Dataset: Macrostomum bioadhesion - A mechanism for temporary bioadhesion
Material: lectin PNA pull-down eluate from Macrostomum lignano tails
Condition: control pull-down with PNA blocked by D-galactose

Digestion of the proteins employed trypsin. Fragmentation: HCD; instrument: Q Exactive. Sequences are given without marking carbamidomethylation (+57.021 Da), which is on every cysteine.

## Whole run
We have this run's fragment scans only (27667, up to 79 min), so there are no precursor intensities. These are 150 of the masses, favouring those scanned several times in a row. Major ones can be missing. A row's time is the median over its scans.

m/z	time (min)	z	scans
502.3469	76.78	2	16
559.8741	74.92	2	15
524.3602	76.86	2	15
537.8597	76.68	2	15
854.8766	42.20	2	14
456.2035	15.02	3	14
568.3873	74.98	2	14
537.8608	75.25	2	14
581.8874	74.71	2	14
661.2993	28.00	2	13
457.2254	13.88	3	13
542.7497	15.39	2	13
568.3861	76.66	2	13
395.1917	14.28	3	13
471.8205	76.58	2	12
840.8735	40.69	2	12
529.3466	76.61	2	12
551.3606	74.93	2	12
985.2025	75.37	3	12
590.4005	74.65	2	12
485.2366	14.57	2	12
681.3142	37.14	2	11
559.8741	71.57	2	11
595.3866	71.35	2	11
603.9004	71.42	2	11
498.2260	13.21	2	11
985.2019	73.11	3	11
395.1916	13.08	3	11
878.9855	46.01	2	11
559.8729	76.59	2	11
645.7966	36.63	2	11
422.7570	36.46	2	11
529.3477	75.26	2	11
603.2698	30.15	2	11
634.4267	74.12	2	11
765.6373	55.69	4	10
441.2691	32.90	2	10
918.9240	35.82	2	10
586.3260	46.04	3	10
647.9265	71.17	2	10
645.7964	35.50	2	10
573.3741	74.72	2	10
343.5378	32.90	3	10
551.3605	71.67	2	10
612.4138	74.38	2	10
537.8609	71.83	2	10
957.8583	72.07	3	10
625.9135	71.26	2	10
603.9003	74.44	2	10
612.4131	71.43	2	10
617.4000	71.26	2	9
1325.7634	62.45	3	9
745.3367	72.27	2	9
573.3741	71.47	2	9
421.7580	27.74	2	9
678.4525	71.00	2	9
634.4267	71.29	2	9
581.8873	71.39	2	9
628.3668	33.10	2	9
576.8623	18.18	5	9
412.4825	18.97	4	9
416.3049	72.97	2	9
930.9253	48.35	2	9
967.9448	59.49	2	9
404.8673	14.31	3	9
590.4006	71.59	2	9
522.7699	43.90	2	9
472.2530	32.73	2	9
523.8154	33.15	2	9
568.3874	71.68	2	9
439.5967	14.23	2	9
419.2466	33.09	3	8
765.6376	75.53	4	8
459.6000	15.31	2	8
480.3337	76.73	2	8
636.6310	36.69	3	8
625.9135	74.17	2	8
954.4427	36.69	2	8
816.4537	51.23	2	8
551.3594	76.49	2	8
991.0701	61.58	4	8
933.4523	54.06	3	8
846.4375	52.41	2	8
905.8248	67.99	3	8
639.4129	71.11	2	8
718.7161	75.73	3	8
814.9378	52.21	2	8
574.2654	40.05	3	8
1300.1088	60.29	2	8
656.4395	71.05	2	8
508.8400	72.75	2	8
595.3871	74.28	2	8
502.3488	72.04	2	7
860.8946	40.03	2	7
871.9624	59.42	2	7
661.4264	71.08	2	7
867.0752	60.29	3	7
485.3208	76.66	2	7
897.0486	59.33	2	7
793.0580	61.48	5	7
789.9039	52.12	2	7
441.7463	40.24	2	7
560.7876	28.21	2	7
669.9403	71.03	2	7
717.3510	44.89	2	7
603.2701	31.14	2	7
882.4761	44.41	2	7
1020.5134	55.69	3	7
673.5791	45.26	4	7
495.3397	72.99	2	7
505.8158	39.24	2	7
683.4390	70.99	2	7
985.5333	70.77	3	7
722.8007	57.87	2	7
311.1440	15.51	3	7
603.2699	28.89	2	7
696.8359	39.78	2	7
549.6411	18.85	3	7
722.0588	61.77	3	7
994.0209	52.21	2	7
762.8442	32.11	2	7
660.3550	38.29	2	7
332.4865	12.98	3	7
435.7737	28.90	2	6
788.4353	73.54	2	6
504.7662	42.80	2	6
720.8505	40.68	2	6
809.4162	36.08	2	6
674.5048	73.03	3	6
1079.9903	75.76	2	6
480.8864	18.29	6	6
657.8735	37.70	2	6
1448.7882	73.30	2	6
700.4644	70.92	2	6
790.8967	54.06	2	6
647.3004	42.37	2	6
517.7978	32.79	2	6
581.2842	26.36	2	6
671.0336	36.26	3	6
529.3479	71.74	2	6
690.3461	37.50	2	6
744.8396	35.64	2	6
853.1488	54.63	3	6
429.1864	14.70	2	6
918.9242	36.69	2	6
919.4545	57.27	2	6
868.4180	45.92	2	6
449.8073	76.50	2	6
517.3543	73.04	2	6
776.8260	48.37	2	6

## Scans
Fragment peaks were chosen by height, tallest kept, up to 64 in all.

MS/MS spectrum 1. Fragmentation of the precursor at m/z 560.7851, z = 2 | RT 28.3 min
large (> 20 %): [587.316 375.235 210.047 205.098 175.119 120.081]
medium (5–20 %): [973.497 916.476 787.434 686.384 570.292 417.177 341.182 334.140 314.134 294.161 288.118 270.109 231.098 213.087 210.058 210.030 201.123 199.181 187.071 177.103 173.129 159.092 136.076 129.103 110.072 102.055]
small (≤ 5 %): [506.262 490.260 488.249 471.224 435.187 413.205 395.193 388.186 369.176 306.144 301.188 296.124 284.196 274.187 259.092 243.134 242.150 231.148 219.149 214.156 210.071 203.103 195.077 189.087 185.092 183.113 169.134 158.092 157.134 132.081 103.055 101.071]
Peak identities: 120.081 is imm F; 587.316 is y5; 205.098 is b2; 375.235 is y3; 175.119 is y1; 787.434 is y7; 270.109 is int. GET-H2O; 417.177 is b4-H2O; 213.087 is int. PD; 686.384 is y6; 973.497 is y9; 177.103 is a2; 102.055 is imm E; 334.140 is b3; 288.118 is int. GET; 570.292 is y5-NH3; 294.161 is y5++; 173.129 is int. TV-CO; 201.123 is int. TV; 231.098 is int. ET; 314.134 is int. PDT; 187.071 is int. GE; 916.476 is y8; 435.187 is b4; 183.113 is int. TV-H2O; 490.260 is y4; 203.103 is int. ET-CO; 185.092 is int. PD-CO; 274.187 is y2; 158.092 is y1-NH3; 413.205 is int. TVPD; 296.124 is int. PDT-H2O; 306.144 is a3
Ranked matches:
#1 FGETVPDTVR - confident, 99%

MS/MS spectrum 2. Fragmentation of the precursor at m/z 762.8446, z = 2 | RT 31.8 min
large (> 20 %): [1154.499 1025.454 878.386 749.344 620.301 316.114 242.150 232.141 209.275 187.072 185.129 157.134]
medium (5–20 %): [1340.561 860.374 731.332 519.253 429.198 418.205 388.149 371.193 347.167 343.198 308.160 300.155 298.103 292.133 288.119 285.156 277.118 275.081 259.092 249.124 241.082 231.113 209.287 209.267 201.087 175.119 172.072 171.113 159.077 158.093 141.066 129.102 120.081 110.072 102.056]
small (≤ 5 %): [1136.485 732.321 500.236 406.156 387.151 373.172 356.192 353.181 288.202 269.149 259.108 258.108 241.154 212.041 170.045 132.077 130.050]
Peak identities: 232.141 is y2; 157.134 is a2; 187.072 is int. GE; 185.129 is b2; 1025.454 is y9; 878.386 is y8; 749.344 is y7; 620.301 is y6; 242.150 is b3; 316.114 is int. GEE; 1154.499 is y10; 1340.561 is y12; 159.077 is int. GE-CO; 519.253 is y5; 120.081 is imm F; 259.092 is int. EE; 175.119 is y1; 347.167 is y3; 418.205 is y4; 277.118 is int. EF; 102.056 is imm E; 300.155 is int. LGE; 343.198 is a4; 371.193 is b4; 249.124 is int. EF-CO; 298.103 is int. GEE-H2O; 860.374 is y8-H2O; 241.082 is int. EE-H2O; 171.113 is int. LG; 288.119 is int. TAD; 158.093 is y1-NH3; 731.332 is y7-H2O; 429.198 is int. LGEE; 259.108 is int. EF-H2O; 1136.485 is y10-H2O; 732.321 is y7-NH3; 353.181 is b4-H2O; 500.236 is b5
Ranked matches:
#1 ALGEEFEETTADGR - confident, 99%

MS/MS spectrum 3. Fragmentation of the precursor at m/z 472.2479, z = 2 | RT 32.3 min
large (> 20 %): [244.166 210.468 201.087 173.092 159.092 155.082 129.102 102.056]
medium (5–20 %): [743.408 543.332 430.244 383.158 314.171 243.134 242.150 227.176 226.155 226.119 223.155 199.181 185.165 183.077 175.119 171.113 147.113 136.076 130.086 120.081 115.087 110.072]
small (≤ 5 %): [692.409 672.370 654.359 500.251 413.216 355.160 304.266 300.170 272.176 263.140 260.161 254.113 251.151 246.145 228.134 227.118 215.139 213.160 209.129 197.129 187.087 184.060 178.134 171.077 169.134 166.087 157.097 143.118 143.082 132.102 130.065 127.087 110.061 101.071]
Peak identities: 244.166 is y2; 201.087 is b2; 159.092 is imm W; 173.092 is a2; 102.056 is a1; 129.102 is y1-H2O; 147.113 is y1; 226.155 is y2-H2O; 430.244 is y3; 183.077 is b2-H2O; 130.086 is y1-NH3; 543.332 is y4; 243.134 is int. EL; 383.158 is b4-H2O; 314.171 is int. AEL; 743.408 is y6; 115.087 is int. AA-CO; 672.370 is y5; 254.113 is b3-H2O; 215.139 is int. EL-CO; 143.082 is int. AA; 413.216 is y3-NH3; 272.176 is int. LW-CO; 300.170 is int. LW; 654.359 is y5-H2O; 500.251 is int. AELW
Ranked matches:
#1 EAAELWPK - confident, 99%

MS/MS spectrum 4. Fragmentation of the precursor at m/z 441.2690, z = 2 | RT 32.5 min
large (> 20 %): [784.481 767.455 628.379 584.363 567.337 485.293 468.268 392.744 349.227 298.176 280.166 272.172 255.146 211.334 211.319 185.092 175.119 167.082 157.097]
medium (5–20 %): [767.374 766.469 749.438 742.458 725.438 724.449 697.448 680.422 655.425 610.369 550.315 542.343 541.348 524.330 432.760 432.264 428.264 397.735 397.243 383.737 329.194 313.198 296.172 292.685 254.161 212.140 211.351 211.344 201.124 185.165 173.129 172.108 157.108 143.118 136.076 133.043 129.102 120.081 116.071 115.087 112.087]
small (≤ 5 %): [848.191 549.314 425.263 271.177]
Peak identities: 185.092 is b2; 157.097 is a2; 167.082 is b2-H2O; 175.119 is y1; 392.744 is y7++; 567.337 is y5-NH3; 584.363 is y5; 280.166 is b3-H2O; 272.172 is y2; 485.293 is y4; 767.455 is y7-NH3; 784.481 is y7; 468.268 is y4-NH3; 298.176 is b3; 349.227 is y6++; 255.146 is y2-NH3; 432.264 is precursor-H2O++; 173.129 is int. SI-CO; 697.448 is y6; 680.422 is y6-NH3; 292.685 is y5++; 157.108 is y1-H2O; 112.087 is imm R-NH3; 313.198 is int. VGR; 432.760 is precursor-NH3++; 201.124 is int. SI; 383.737 is y7-H2O++; 254.161 is y2-H2O; 766.469 is y7-H2O; 397.243 is b4; 610.369 is b6
Ranked matches:
#1 PSIVGRPR - confident, 99%

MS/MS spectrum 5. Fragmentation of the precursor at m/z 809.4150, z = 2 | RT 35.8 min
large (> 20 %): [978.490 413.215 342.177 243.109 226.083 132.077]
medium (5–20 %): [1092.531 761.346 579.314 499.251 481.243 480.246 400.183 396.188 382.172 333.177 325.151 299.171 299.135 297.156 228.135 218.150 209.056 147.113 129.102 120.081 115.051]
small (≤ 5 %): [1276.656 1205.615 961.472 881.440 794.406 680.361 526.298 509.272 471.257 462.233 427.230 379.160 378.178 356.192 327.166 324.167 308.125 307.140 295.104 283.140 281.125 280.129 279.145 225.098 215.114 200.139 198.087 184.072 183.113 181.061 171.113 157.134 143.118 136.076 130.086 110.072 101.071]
Peak identities: 243.109 is b2; 342.177 is b3; 226.083 is b2-NH3; 978.490 is y9; 413.215 is b4; 218.150 is y2; 480.246 is y4; 325.151 is b3-NH3; 396.188 is b4-NH3; 1092.531 is y10; 333.177 is y3; 400.183 is int. PSNT; 129.102 is y1-H2O; 299.171 is int. QVA; 228.135 is int. QV; 499.251 is int. PSNTV; 299.135 is int. NPS; 579.314 is y5; 147.113 is y1; 120.081 is imm F; 225.098 is b2-H2O; 1276.656 is y12; 171.113 is int. VA; 680.361 is y6; 200.139 is y2-H2O; 281.125 is int. NPS-H2O; 526.298 is b5; 324.167 is b3-H2O; 794.406 is y7; 215.114 is a2; 130.086 is y1-NH3; 1205.615 is y11; 881.440 is y8; 509.272 is b5-NH3; 143.118 is int. VA-CO; 462.233 is y4-H2O; 101.071 is imm Q; 961.472 is y9-NH3
Ranked matches:
#1 NQVALNPSNTVFDAK - confident, 99%

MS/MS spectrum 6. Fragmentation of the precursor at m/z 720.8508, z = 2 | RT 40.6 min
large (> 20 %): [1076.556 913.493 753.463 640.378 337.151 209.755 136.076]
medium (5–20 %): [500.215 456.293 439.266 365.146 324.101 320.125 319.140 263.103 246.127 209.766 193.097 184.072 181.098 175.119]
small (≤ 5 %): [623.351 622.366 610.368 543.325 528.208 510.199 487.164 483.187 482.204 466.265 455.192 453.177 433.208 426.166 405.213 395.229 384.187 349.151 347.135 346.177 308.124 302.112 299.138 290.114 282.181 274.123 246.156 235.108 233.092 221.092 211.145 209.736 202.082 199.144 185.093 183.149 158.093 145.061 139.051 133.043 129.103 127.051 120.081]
Peak identities: 640.378 is y6; 136.076 is imm Y; 913.493 is y8; 753.463 is y7; 1076.556 is y9; 337.151 is a4; 175.119 is y1; 193.097 is int. GY-CO; 184.072 is b3-H2O; 324.101 is int. YC; 456.293 is y4; 439.266 is y4-NH3; 365.146 is b4; 500.215 is a5; 246.127 is int. CL-CO; 274.123 is int. CL; 623.351 is y6-NH3; 543.325 is y5; 221.092 is int. GY; 133.043 is imm C(cam); 246.156 is y2; 622.366 is y6-H2O; 127.051 is b2-H2O; 308.124 is int. SGY; 347.135 is b4-H2O; 487.164 is int. YYC; 290.114 is int. SGY-H2O; 395.229 is int. LPSP; 183.149 is int. LP-CO; 510.199 is b5-H2O; 528.208 is b5; 211.145 is int. LP; 282.181 is int. PLA; 466.265 is int. PSPLA; 185.093 is int. PS; 202.082 is b3; 145.061 is b2; 158.093 is y1-NH3
Ranked matches:
#1 GSGYYCLPSPLAR - confident, 99%

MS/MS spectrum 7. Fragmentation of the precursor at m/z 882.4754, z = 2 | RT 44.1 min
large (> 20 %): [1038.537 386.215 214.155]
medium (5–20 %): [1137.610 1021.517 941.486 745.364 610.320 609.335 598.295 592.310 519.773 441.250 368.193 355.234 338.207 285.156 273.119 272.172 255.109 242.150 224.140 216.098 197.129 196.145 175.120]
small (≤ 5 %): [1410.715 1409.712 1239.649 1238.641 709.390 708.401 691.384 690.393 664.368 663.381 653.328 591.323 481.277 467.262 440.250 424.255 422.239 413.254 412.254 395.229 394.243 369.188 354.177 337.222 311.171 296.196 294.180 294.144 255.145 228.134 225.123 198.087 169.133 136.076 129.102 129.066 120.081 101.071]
Peak identities: 1038.537 is y9; 386.215 is y3; 214.155 is a2; 242.150 is b2; 355.234 is b3; 598.295 is y5; 197.129 is int. VP; 519.773 is y9++; 272.172 is y2; 255.109 is int. GNT-H2O; 338.207 is b3-NH3; 610.320 is b6-NH3; 745.364 is y6; 224.140 is b2-H2O; 285.156 is int. LGN; 175.120 is y1; 941.486 is y8; 1137.610 is y10; 441.250 is int. PPVF; 273.119 is int. GNT; 1021.517 is y9-NH3; 609.335 is b6-H2O; 216.098 is int. NT; 369.188 is y3-NH3; 709.390 is b7-NH3; 120.081 is imm F; 169.133 is int. VP-CO; 708.401 is b7-H2O; 653.328 is int. PPVFPD; 1410.715 is y13 iso1; 198.087 is int. NT-H2O; 101.071 is a1; 1409.712 is y13; 294.180 is int. VPP; 337.222 is b3-H2O; 225.123 is b2-NH3; 395.229 is b4-NH3; 412.254 is b4; 255.145 is y2-NH3; 394.243 is b4-H2O
Ranked matches:
#1 QLLGNTVPPVFPDNPR - confident, 99%

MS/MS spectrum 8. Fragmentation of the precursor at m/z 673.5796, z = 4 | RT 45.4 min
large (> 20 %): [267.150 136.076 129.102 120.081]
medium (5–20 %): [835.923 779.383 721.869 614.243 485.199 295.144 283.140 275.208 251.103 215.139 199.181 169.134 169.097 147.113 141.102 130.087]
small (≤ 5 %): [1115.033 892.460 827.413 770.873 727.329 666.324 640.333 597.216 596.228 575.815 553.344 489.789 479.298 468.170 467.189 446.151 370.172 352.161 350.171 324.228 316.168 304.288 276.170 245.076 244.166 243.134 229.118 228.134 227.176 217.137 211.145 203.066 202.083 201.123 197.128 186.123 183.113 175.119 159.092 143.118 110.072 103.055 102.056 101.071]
Peak identities: 120.081 is imm F; 129.102 is y1-H2O; 267.150 is a2; 136.076 is imm Y; 779.383 is y13++; 141.102 is int. PA-CO; 721.869 is y12++; 283.140 is int. PAN; 147.113 is y1; 169.097 is int. PA; 835.923 is y14++; 485.199 is int. PANSD; 130.087 is y1-NH3; 275.208 is y2; 295.144 is b2; 614.243 is int. PANSDE; 215.139 is int. TL; 199.181 is int. II-CO; 479.298 is y4; 229.118 is int. ID; 575.815 is y10++; 102.056 is imm E; 227.176 is int. II; 202.083 is int. NS; 197.128 is int. TL-H2O; 201.123 is int. ID-CO; 640.333 is y11++; 243.134 is int. EI; 245.076 is int. DE; 316.168 is int. FPA; 370.172 is int. PANS; 276.170 is int. FK; 446.151 is int. NSDE; 489.789 is y8++; 770.873 is y13-NH3++; 892.460 is y15++; 827.413 is y14-NH3++; 1115.033 is y19++; 203.066 is int. SD
Ranked matches:
#1 FFPANSDEIIDYEGDRTLEGFKK - confident, 99%

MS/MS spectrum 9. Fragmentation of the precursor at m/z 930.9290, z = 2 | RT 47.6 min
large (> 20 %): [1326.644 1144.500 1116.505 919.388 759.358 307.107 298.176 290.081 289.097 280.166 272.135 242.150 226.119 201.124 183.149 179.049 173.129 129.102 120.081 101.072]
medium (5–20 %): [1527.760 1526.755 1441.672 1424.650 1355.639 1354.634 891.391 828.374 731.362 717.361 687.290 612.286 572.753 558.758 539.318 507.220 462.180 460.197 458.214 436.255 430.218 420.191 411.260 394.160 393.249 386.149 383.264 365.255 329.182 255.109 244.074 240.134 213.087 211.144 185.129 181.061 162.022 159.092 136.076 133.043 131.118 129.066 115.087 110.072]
Peak identities: 289.097 is y2-H2O; 290.081 is y2-NH3; 307.107 is y2; 1144.500 is b9; 179.049 is y1; 280.166 is int. PIS-H2O; 272.135 is b2; 919.388 is b7; 1326.644 is a11; 1116.505 is a9; 298.176 is int. PIS; 120.081 is imm F; 101.072 is imm Q; 759.358 is b6; 458.214 is b3; 255.109 is b2-NH3; 329.182 is int. SIQ; 717.361 is y6; 133.043 is imm C(cam); 731.362 is a6; 891.391 is a7; 1355.639 is b11 iso1; 1354.634 is b11; 572.753 is b9++; 539.318 is int. PISIQ; 386.149 is int. CPQ; 159.092 is imm W; 687.290 is int. PGFCPQ; 420.191 is y3; 1441.672 is b12; 436.255 is int. PQPI; 411.260 is int. PISI; 507.220 is y4; 460.197 is b7++; 462.180 is int. PGFC; 612.286 is b5; 1424.650 is b12-NH3; 430.218 is a3
Ranked matches:
#1 DRWPGFCPQPISIQC - confident, 99%

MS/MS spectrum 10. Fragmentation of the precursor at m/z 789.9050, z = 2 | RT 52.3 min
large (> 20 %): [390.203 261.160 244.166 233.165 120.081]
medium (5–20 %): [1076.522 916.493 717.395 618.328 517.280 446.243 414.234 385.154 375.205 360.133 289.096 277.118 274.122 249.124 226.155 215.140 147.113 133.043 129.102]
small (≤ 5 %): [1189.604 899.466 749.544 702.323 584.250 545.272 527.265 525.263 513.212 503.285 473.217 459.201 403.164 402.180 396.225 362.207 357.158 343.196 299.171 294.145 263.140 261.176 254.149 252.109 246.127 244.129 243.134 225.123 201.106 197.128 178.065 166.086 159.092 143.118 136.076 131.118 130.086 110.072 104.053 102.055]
Peak identities: 233.165 is a2; 120.081 is imm F; 244.166 is y2; 261.160 is b2; 390.203 is b3; 277.118 is int. FE; 129.102 is y1-H2O; 226.155 is y2-H2O; 375.205 is y3; 289.096 is int. CQ; 618.328 is y6; 360.133 is int. CQA; 147.113 is y1; 133.043 is imm C(cam); 1076.522 is y10; 215.140 is int. EL-CO; 446.243 is y4; 517.280 is y5; 916.493 is y9; 717.395 is y7; 274.122 is int. LC; 385.154 is int. ELC-H2O; 249.124 is int. FE-CO; 243.134 is int. EL; 104.053 is imm M; 130.086 is y1-NH3; 244.129 is int. TAA; 246.127 is int. LC-CO; 402.180 is int. LCQ; 343.196 is int. AVTA; 459.201 is int. CQAV; 299.171 is int. QAV; 102.055 is imm E; 473.217 is int. LCQA; 225.123 is int. EL-H2O; 1189.604 is y11; 503.285 is b4; 362.207 is a3; 403.164 is int. ELC; 899.466 is y9-NH3
Ranked matches:
#1 LFELCQAVTAAMPK - confident, 99%

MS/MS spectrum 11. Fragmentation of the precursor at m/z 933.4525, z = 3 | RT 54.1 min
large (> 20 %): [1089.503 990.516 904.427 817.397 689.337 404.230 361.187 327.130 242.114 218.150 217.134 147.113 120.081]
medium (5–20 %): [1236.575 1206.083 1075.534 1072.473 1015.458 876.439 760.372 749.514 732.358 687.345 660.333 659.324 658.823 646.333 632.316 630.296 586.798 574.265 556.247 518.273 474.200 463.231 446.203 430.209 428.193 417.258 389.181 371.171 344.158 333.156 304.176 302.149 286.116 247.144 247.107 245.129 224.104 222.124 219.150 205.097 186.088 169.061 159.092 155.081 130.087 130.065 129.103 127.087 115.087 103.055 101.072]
Peak identities: 120.081 is imm F; 217.134 is int. PF-CO; 904.427 is y9; 817.397 is y8; 361.187 is a4; 242.114 is b3; 689.337 is y6; 218.150 is y2; 990.516 is b9; 1089.503 is y11; 327.130 is int. PDN; 404.230 is y3; 147.113 is y1; 245.129 is int. PF; 446.203 is b5; 1236.575 is y12; 428.193 is b5-H2O; 101.072 is imm Q; 159.092 is imm W; 186.088 is int. GQ; 430.209 is int. PFGQ; 732.358 is b13++; 518.273 is y4; 129.103 is y1-H2O; 130.087 is y1-NH3; 474.200 is int. PDNF; 333.156 is int. FGQ; 574.265 is b6; 302.149 is int. GPF; 659.324 is y13-H2O++; 219.150 is int. FV-CO; 760.372 is y7; 205.097 is int. FG; 658.823 is b12++; 155.081 is int. GP; 127.087 is int. GP-CO; 632.316 is y5; 344.158 is int. QSGA; 389.181 is b4; 371.171 is b4-H2O; 556.247 is b6-H2O; 224.104 is b3-H2O; 247.144 is int. FV; 1072.473 is y11-NH3; 417.258 is int. IFR; 1015.458 is y10-NH3; 687.345 is b7; 304.176 is int. FR; 286.116 is int. GNN
Ranked matches:
#1 SGPFGQIFRPDNFVFGQSGAGNNWAK - probable, 85%
#2 SGPFGQLFRPDNFVFGQSGAGNNWAK - unlikely, 10%

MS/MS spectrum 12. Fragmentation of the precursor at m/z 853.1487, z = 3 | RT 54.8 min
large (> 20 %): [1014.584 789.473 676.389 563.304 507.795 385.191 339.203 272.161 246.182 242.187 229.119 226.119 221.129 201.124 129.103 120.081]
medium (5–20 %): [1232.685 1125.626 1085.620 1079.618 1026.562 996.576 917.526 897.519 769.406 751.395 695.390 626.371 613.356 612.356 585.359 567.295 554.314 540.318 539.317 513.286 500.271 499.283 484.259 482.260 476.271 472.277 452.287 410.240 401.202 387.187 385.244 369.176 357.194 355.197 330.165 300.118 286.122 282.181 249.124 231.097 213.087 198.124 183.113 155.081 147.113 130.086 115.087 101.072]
Peak identities: 120.081 is imm F; 201.124 is a2; 1014.584 is y9; 226.119 is int. PQ; 129.103 is y1-H2O; 229.119 is b2; 339.203 is int. PQI; 507.795 is y9++; 563.304 is y5; 221.129 is int. TF-CO; 272.161 is int. TGI; 385.191 is int. PGMV; 242.187 is int. LK; 246.182 is y2; 676.389 is y6; 789.473 is y7; 500.271 is b5; 249.124 is int. TF; 484.259 is int. PGMVV; 452.287 is int. PQIL; 387.187 is b4; 147.113 is y1; 286.122 is int. PGM; 613.356 is b6; 330.165 is b3; 472.277 is a5; 1085.620 is y10; 130.086 is y1-NH3; 476.271 is y4; 198.124 is int. PQ-CO; 101.072 is imm Q; 1125.626 is b11; 401.202 is int. ETGI; 155.081 is int. PG; 1232.685 is y11; 385.244 is int. TGIL; 213.087 is int. ET-H2O; 996.576 is y9-H2O; 369.176 is b4-H2O; 482.260 is b5-H2O; 917.526 is y8; 499.283 is y9-NH3++; 539.317 is int. PQILS; 585.359 is a6; 554.314 is b11-H2O++; 1026.562 is b10; 231.097 is int. ET; 410.240 is int. APQI
Ranked matches:
#1 VETGILKPGMVVTFAPQILSTEVK - confident, 99%

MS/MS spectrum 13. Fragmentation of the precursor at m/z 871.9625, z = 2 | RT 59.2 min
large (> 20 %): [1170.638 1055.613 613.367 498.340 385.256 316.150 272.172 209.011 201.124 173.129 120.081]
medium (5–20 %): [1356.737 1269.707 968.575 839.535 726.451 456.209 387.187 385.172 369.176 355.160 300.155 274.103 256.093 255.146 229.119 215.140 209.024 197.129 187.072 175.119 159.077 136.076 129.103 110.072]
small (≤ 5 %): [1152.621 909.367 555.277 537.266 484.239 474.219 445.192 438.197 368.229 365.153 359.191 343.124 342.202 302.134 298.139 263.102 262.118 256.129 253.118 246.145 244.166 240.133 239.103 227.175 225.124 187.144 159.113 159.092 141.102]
Peak identities: 173.129 is a2; 316.150 is b3; 272.172 is y2; 498.340 is y4; 1170.638 is y10; 201.124 is b2; 385.256 is y3; 613.367 is y5; 1055.613 is y9; 175.119 is y1; 839.535 is y7; 726.451 is y6; 256.093 is int. DAS-H2O; 274.103 is int. DAS; 1269.707 is y11; 159.077 is int. AS; 255.146 is y2-NH3; 1356.737 is y12; 456.209 is b5-H2O; 187.072 is int. DA; 229.119 is int. LD; 387.187 is b4; 968.575 is y8; 300.155 is int. LDA; 369.176 is b4-H2O; 555.277 is b6-H2O; 359.191 is a4; 342.202 is int. LLD; 474.219 is b5; 368.229 is y3-NH3; 298.139 is b3-H2O; 227.175 is int. LL; 445.192 is int. DSEL; 302.134 is int. SVD; 1152.621 is y10-H2O
Ranked matches:
#1 SLDASVDSELLDILPR - confident, 99%

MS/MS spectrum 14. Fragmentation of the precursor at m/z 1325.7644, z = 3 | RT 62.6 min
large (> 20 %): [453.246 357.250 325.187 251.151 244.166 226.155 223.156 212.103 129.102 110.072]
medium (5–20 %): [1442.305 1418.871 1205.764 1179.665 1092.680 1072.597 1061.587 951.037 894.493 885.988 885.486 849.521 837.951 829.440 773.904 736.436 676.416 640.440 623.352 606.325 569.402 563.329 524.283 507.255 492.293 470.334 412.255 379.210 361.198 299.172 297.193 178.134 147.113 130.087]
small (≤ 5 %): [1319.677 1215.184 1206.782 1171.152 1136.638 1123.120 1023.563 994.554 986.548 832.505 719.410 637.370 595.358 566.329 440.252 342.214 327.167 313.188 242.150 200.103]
Peak identities: 244.166 is y2; 251.151 is b2; 110.072 is imm H; 223.156 is a2; 453.246 is int. PNIQ; 212.103 is int. PN; 129.102 is y1-H2O; 325.187 is int. LPN; 357.250 is y3; 226.155 is y2-H2O; 1092.680 is y10; 524.283 is int. PNIQA; 361.198 is b3-H2O; 623.352 is int. PNIQAV; 894.493 is b15++; 147.113 is y1; 470.334 is y4; 951.037 is b16++; 885.988 is b15-NH3++; 837.951 is b14++; 1072.597 is b19++; 1061.587 is b9; 885.486 is b15-H2O++; 492.293 is b4; 773.904 is b13++; 563.329 is b5; 379.210 is b3; 569.402 is y5; 640.440 is y6; 1205.764 is y11; 299.172 is int. QAV; 130.087 is y1-NH3; 676.416 is b6; 412.255 is int. IQAV; 1418.871 is y14; 1179.665 is b21++; 1442.305 is b27++; 829.440 is b14-NH3++; 313.188 is int. QLA; 994.554 is b17++; 1171.152 is b21-NH3++; 1123.120 is b20++; 1319.677 is b11; 242.150 is int. LQ; 200.103 is int. AQ; 1215.184 is b22++
Ranked matches:
#1 HLQLAIRNDEELNKLLSGVTIAQGGVLPNIQAVLLPK - confident, 99%

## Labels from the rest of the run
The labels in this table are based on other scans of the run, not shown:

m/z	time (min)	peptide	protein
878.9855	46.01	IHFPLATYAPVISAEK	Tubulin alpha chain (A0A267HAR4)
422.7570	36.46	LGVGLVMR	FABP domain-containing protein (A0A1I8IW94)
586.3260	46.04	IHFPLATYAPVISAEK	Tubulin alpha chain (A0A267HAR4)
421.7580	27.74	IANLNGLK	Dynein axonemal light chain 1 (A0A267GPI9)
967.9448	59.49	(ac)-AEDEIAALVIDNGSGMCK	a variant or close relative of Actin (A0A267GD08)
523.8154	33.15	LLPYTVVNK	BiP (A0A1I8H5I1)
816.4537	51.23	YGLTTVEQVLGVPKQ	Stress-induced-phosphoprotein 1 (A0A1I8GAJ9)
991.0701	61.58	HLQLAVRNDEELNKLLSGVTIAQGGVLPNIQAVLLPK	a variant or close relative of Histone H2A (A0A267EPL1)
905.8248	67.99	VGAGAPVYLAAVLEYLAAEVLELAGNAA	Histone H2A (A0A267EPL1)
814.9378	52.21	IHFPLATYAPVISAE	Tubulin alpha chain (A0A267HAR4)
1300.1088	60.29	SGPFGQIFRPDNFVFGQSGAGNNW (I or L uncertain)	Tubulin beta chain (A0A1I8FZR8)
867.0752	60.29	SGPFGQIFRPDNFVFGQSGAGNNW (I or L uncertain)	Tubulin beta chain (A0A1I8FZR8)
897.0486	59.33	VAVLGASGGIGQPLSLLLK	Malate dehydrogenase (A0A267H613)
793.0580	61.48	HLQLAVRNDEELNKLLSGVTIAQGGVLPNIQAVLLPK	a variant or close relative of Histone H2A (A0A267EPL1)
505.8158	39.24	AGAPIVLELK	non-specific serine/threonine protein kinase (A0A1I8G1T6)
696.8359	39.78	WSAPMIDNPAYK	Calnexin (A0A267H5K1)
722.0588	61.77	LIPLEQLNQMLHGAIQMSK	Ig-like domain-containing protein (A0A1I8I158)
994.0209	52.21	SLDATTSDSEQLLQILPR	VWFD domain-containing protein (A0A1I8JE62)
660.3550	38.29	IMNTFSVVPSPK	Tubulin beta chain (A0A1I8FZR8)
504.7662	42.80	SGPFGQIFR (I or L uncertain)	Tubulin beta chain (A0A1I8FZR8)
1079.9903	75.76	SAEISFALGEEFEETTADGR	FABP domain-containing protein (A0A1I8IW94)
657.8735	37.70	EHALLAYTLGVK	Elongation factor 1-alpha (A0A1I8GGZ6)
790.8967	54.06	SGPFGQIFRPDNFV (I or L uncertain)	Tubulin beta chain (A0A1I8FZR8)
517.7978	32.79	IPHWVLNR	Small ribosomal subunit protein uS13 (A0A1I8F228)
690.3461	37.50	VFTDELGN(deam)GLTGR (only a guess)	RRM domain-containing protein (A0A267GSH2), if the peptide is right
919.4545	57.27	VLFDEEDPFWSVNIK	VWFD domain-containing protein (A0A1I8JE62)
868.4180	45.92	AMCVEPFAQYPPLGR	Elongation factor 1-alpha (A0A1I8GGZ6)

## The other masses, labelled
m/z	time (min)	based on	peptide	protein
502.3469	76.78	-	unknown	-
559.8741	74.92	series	likely an ethoxylated polymer, one of a series 44.026 Da apart in neutral mass	-
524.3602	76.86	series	likely an ethoxylated polymer, one of a series 44.026 Da apart in neutral mass	-
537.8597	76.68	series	likely an ethoxylated polymer, one of a series 44.026 Da apart in neutral mass	-
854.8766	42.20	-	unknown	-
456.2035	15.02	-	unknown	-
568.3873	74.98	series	likely an ethoxylated polymer, one of a series 44.026 Da apart in neutral mass	-
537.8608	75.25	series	likely an ethoxylated polymer, one of a series 44.026 Da apart in neutral mass	-
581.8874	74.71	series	likely an ethoxylated polymer, one of a series 44.026 Da apart in neutral mass	-
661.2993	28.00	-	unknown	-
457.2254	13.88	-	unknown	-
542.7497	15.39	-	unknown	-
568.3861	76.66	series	likely an ethoxylated polymer, one of a series 44.026 Da apart in neutral mass	-
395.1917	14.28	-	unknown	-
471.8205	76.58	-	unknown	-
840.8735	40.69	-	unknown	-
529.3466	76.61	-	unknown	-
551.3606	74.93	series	likely an ethoxylated polymer, one of a series 44.026 Da apart in neutral mass	-
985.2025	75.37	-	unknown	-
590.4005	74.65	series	likely an ethoxylated polymer, one of a series 44.026 Da apart in neutral mass	-
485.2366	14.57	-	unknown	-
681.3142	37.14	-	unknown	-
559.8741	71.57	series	likely an ethoxylated polymer, one of a series 44.026 Da apart in neutral mass	-
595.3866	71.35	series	likely an ethoxylated polymer, one of a series 44.026 Da apart in neutral mass	-
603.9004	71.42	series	likely an ethoxylated polymer, one of a series 44.026 Da apart in neutral mass	-
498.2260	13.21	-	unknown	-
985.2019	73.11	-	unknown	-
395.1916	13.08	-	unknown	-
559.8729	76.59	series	likely an ethoxylated polymer, one of a series 44.026 Da apart in neutral mass	-
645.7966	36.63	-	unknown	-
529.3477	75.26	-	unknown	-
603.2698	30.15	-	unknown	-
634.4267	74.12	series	likely an ethoxylated polymer, one of a series 44.026 Da apart in neutral mass	-
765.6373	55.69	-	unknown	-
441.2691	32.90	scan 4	PSIVGRPR	Actin (A0A267GD08)
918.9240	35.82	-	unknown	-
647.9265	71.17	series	likely an ethoxylated polymer, one of a series 44.026 Da apart in neutral mass	-
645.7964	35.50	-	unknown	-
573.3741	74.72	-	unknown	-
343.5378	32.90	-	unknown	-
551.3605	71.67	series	likely an ethoxylated polymer, one of a series 44.026 Da apart in neutral mass	-
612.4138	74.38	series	likely an ethoxylated polymer, one of a series 44.026 Da apart in neutral mass	-
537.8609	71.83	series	likely an ethoxylated polymer, one of a series 44.026 Da apart in neutral mass	-
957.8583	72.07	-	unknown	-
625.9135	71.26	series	likely an ethoxylated polymer, one of a series 44.026 Da apart in neutral mass	-
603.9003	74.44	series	likely an ethoxylated polymer, one of a series 44.026 Da apart in neutral mass	-
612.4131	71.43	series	likely an ethoxylated polymer, one of a series 44.026 Da apart in neutral mass	-
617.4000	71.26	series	likely an ethoxylated polymer, one of a series 44.026 Da apart in neutral mass	-
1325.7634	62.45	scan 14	HLQLAIRNDEELNKLLSGVTIAQGGVLPNIQAVLLPK	Histone H2A (A0A267EPL1)
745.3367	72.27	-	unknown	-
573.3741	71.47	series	likely an ethoxylated polymer, one of a series 44.026 Da apart in neutral mass	-
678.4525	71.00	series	likely an ethoxylated polymer, one of a series 44.026 Da apart in neutral mass	-
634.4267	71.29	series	likely an ethoxylated polymer, one of a series 44.026 Da apart in neutral mass	-
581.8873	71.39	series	likely an ethoxylated polymer, one of a series 44.026 Da apart in neutral mass	-
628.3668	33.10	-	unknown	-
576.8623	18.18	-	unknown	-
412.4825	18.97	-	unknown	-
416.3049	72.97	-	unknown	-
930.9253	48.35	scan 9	DRWPGFCPQPISIQC	SCO-spondin (A0A267FV83)
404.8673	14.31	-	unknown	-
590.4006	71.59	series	likely an ethoxylated polymer, one of a series 44.026 Da apart in neutral mass	-
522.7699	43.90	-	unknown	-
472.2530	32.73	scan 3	EAAELWPK	Large ribosomal subunit protein uL14 (A0A267EQJ2)
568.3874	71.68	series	likely an ethoxylated polymer, one of a series 44.026 Da apart in neutral mass	-
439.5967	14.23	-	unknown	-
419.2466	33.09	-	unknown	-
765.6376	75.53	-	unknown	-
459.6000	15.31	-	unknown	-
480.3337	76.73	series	likely an ethoxylated polymer, one of a series 44.026 Da apart in neutral mass	-
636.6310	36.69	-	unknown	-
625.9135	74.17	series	likely an ethoxylated polymer, one of a series 44.026 Da apart in neutral mass	-
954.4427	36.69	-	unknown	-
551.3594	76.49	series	likely an ethoxylated polymer, one of a series 44.026 Da apart in neutral mass	-
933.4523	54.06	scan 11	SGPFGQIFRPDNFVFGQSGAGNNWAK	Tubulin beta chain (A0A1I8FZR8)
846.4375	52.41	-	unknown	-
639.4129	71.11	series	likely an ethoxylated polymer, one of a series 44.026 Da apart in neutral mass	-
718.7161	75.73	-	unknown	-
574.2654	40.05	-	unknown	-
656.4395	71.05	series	likely an ethoxylated polymer, one of a series 44.026 Da apart in neutral mass	-
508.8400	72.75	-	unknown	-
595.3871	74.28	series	likely an ethoxylated polymer, one of a series 44.026 Da apart in neutral mass	-
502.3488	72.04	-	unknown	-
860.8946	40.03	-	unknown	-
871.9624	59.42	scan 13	SLDASVDSELLDILPR	VWFD domain-containing protein (A0A267G4B8)
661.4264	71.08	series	likely an ethoxylated polymer, one of a series 44.026 Da apart in neutral mass	-
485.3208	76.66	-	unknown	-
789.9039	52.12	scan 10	LFELCQAVTAAMPK	Dyp-type peroxidase C-terminal domain-containing protein (A0A267FRU4)
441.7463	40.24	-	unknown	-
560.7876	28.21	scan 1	FGETVPDTVR	Peptidyl-prolyl cis-trans isomerase (A0A1I8HYP9)
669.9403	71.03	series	likely an ethoxylated polymer, one of a series 44.026 Da apart in neutral mass	-
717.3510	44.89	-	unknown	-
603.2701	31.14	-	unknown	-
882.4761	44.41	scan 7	QLLGNTVPPVFPDNPR	Rho GDP-dissociation inhibitor 3 (A0A267FS27)
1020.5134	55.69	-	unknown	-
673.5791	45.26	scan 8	FFPANSDEIIDYEGDRTLEGFKK	Protein disulfide-isomerase (A0A1I8HRX2)
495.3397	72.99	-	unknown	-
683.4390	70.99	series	likely an ethoxylated polymer, one of a series 44.026 Da apart in neutral mass	-
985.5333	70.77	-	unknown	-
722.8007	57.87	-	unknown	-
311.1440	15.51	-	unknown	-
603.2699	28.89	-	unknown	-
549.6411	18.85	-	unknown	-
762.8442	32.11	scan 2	ALGEEFEETTADGR	FABP domain-containing protein (A0A1I8IW94)
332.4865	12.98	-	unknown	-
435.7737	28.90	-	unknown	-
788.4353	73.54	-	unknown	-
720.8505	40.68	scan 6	GSGYYCLPSPLAR	Uncharacterized protein (A0A267EEH9)
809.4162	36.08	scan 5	NQVALNPSNTVFDAK	Heat shock cognate 71 kDa protein (A0A1I8I9V9)
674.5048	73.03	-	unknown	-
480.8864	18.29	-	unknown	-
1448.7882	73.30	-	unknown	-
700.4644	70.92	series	likely an ethoxylated polymer, one of a series 44.026 Da apart in neutral mass	-
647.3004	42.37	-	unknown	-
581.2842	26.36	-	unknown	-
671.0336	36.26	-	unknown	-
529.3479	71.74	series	likely an ethoxylated polymer, one of a series 44.026 Da apart in neutral mass	-
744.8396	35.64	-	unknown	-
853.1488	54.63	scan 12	VETGILKPGMVVTFAPQILSTEVK	Elongation factor 1-alpha (A0A1I8GGZ6)
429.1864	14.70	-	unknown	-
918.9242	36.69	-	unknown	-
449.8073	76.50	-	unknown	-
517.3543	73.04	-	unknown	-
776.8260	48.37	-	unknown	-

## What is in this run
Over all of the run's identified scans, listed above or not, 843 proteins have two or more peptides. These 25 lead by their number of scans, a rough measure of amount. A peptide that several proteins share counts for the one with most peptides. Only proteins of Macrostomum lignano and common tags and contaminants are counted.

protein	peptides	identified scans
VWFD domain-containing protein (A0A1I8JE62)	281	727
Actin (BOX15_Mlig032221g1, A0A267GD08)	109	316
Tubulin beta chain (A0A1I8FZR8)	88	289
Paramyosin (A0A1I8JI03)	131	245
FABP domain-containing protein (A0A1I8IW94)	51	219
Histone H2A (BOX15_Mlig006486g1, A0A267EPL1)	47	200
Ig-like domain-containing protein (A0A1I8I158)	83	188
Malate dehydrogenase (BOX15_Mlig032304g3, A0A267H613)	54	172
VWFD domain-containing protein (BOX15_Mlig008746g5, A0A267G4B8)	88	168
Tubulin alpha chain (BOX15_Mlig013123g1, A0A267HAR4)	54	150
Elongation factor 1-alpha (A0A1I8GGZ6)	48	140
Myosin heavy chain (BOX15_Mlig030327g1, A0A267EE99)	70	138
Enolase (A0A1I8GJC7)	54	125
BiP (A0A1I8H5I1)	46	112
Uncharacterized protein (BOX15_Mlig005713g3, A0A267ERG1)	47	106
Protein disulfide-isomerase (A0A1I8HRX2)	44	105
Histidine kinase/HSP90-like ATPase domain-containing protein (BOX15_Mlig026879g3, A0A267DA48)	49	103
VWFD domain-containing protein (A0A1I8GGF5)	50	96
Uncharacterized protein (BOX15_Mlig017599g1, A0A267EEH9)	37	91
ATP synthase subunit alpha (A0A1I8I806)	40	88
Triosephosphate isomerase (A0A1I8GTQ0)	40	86
SH3 domain-containing protein (BOX15_Mlig018154g1, A0A267GU25)	56	85
Tropomyosin (A0A1I8HY95)	37	83
Fructose-bisphosphate aldolase (A0A1I8GQU2)	33	78
peptidylprolyl isomerase (A0A1I8I3L9)	31	74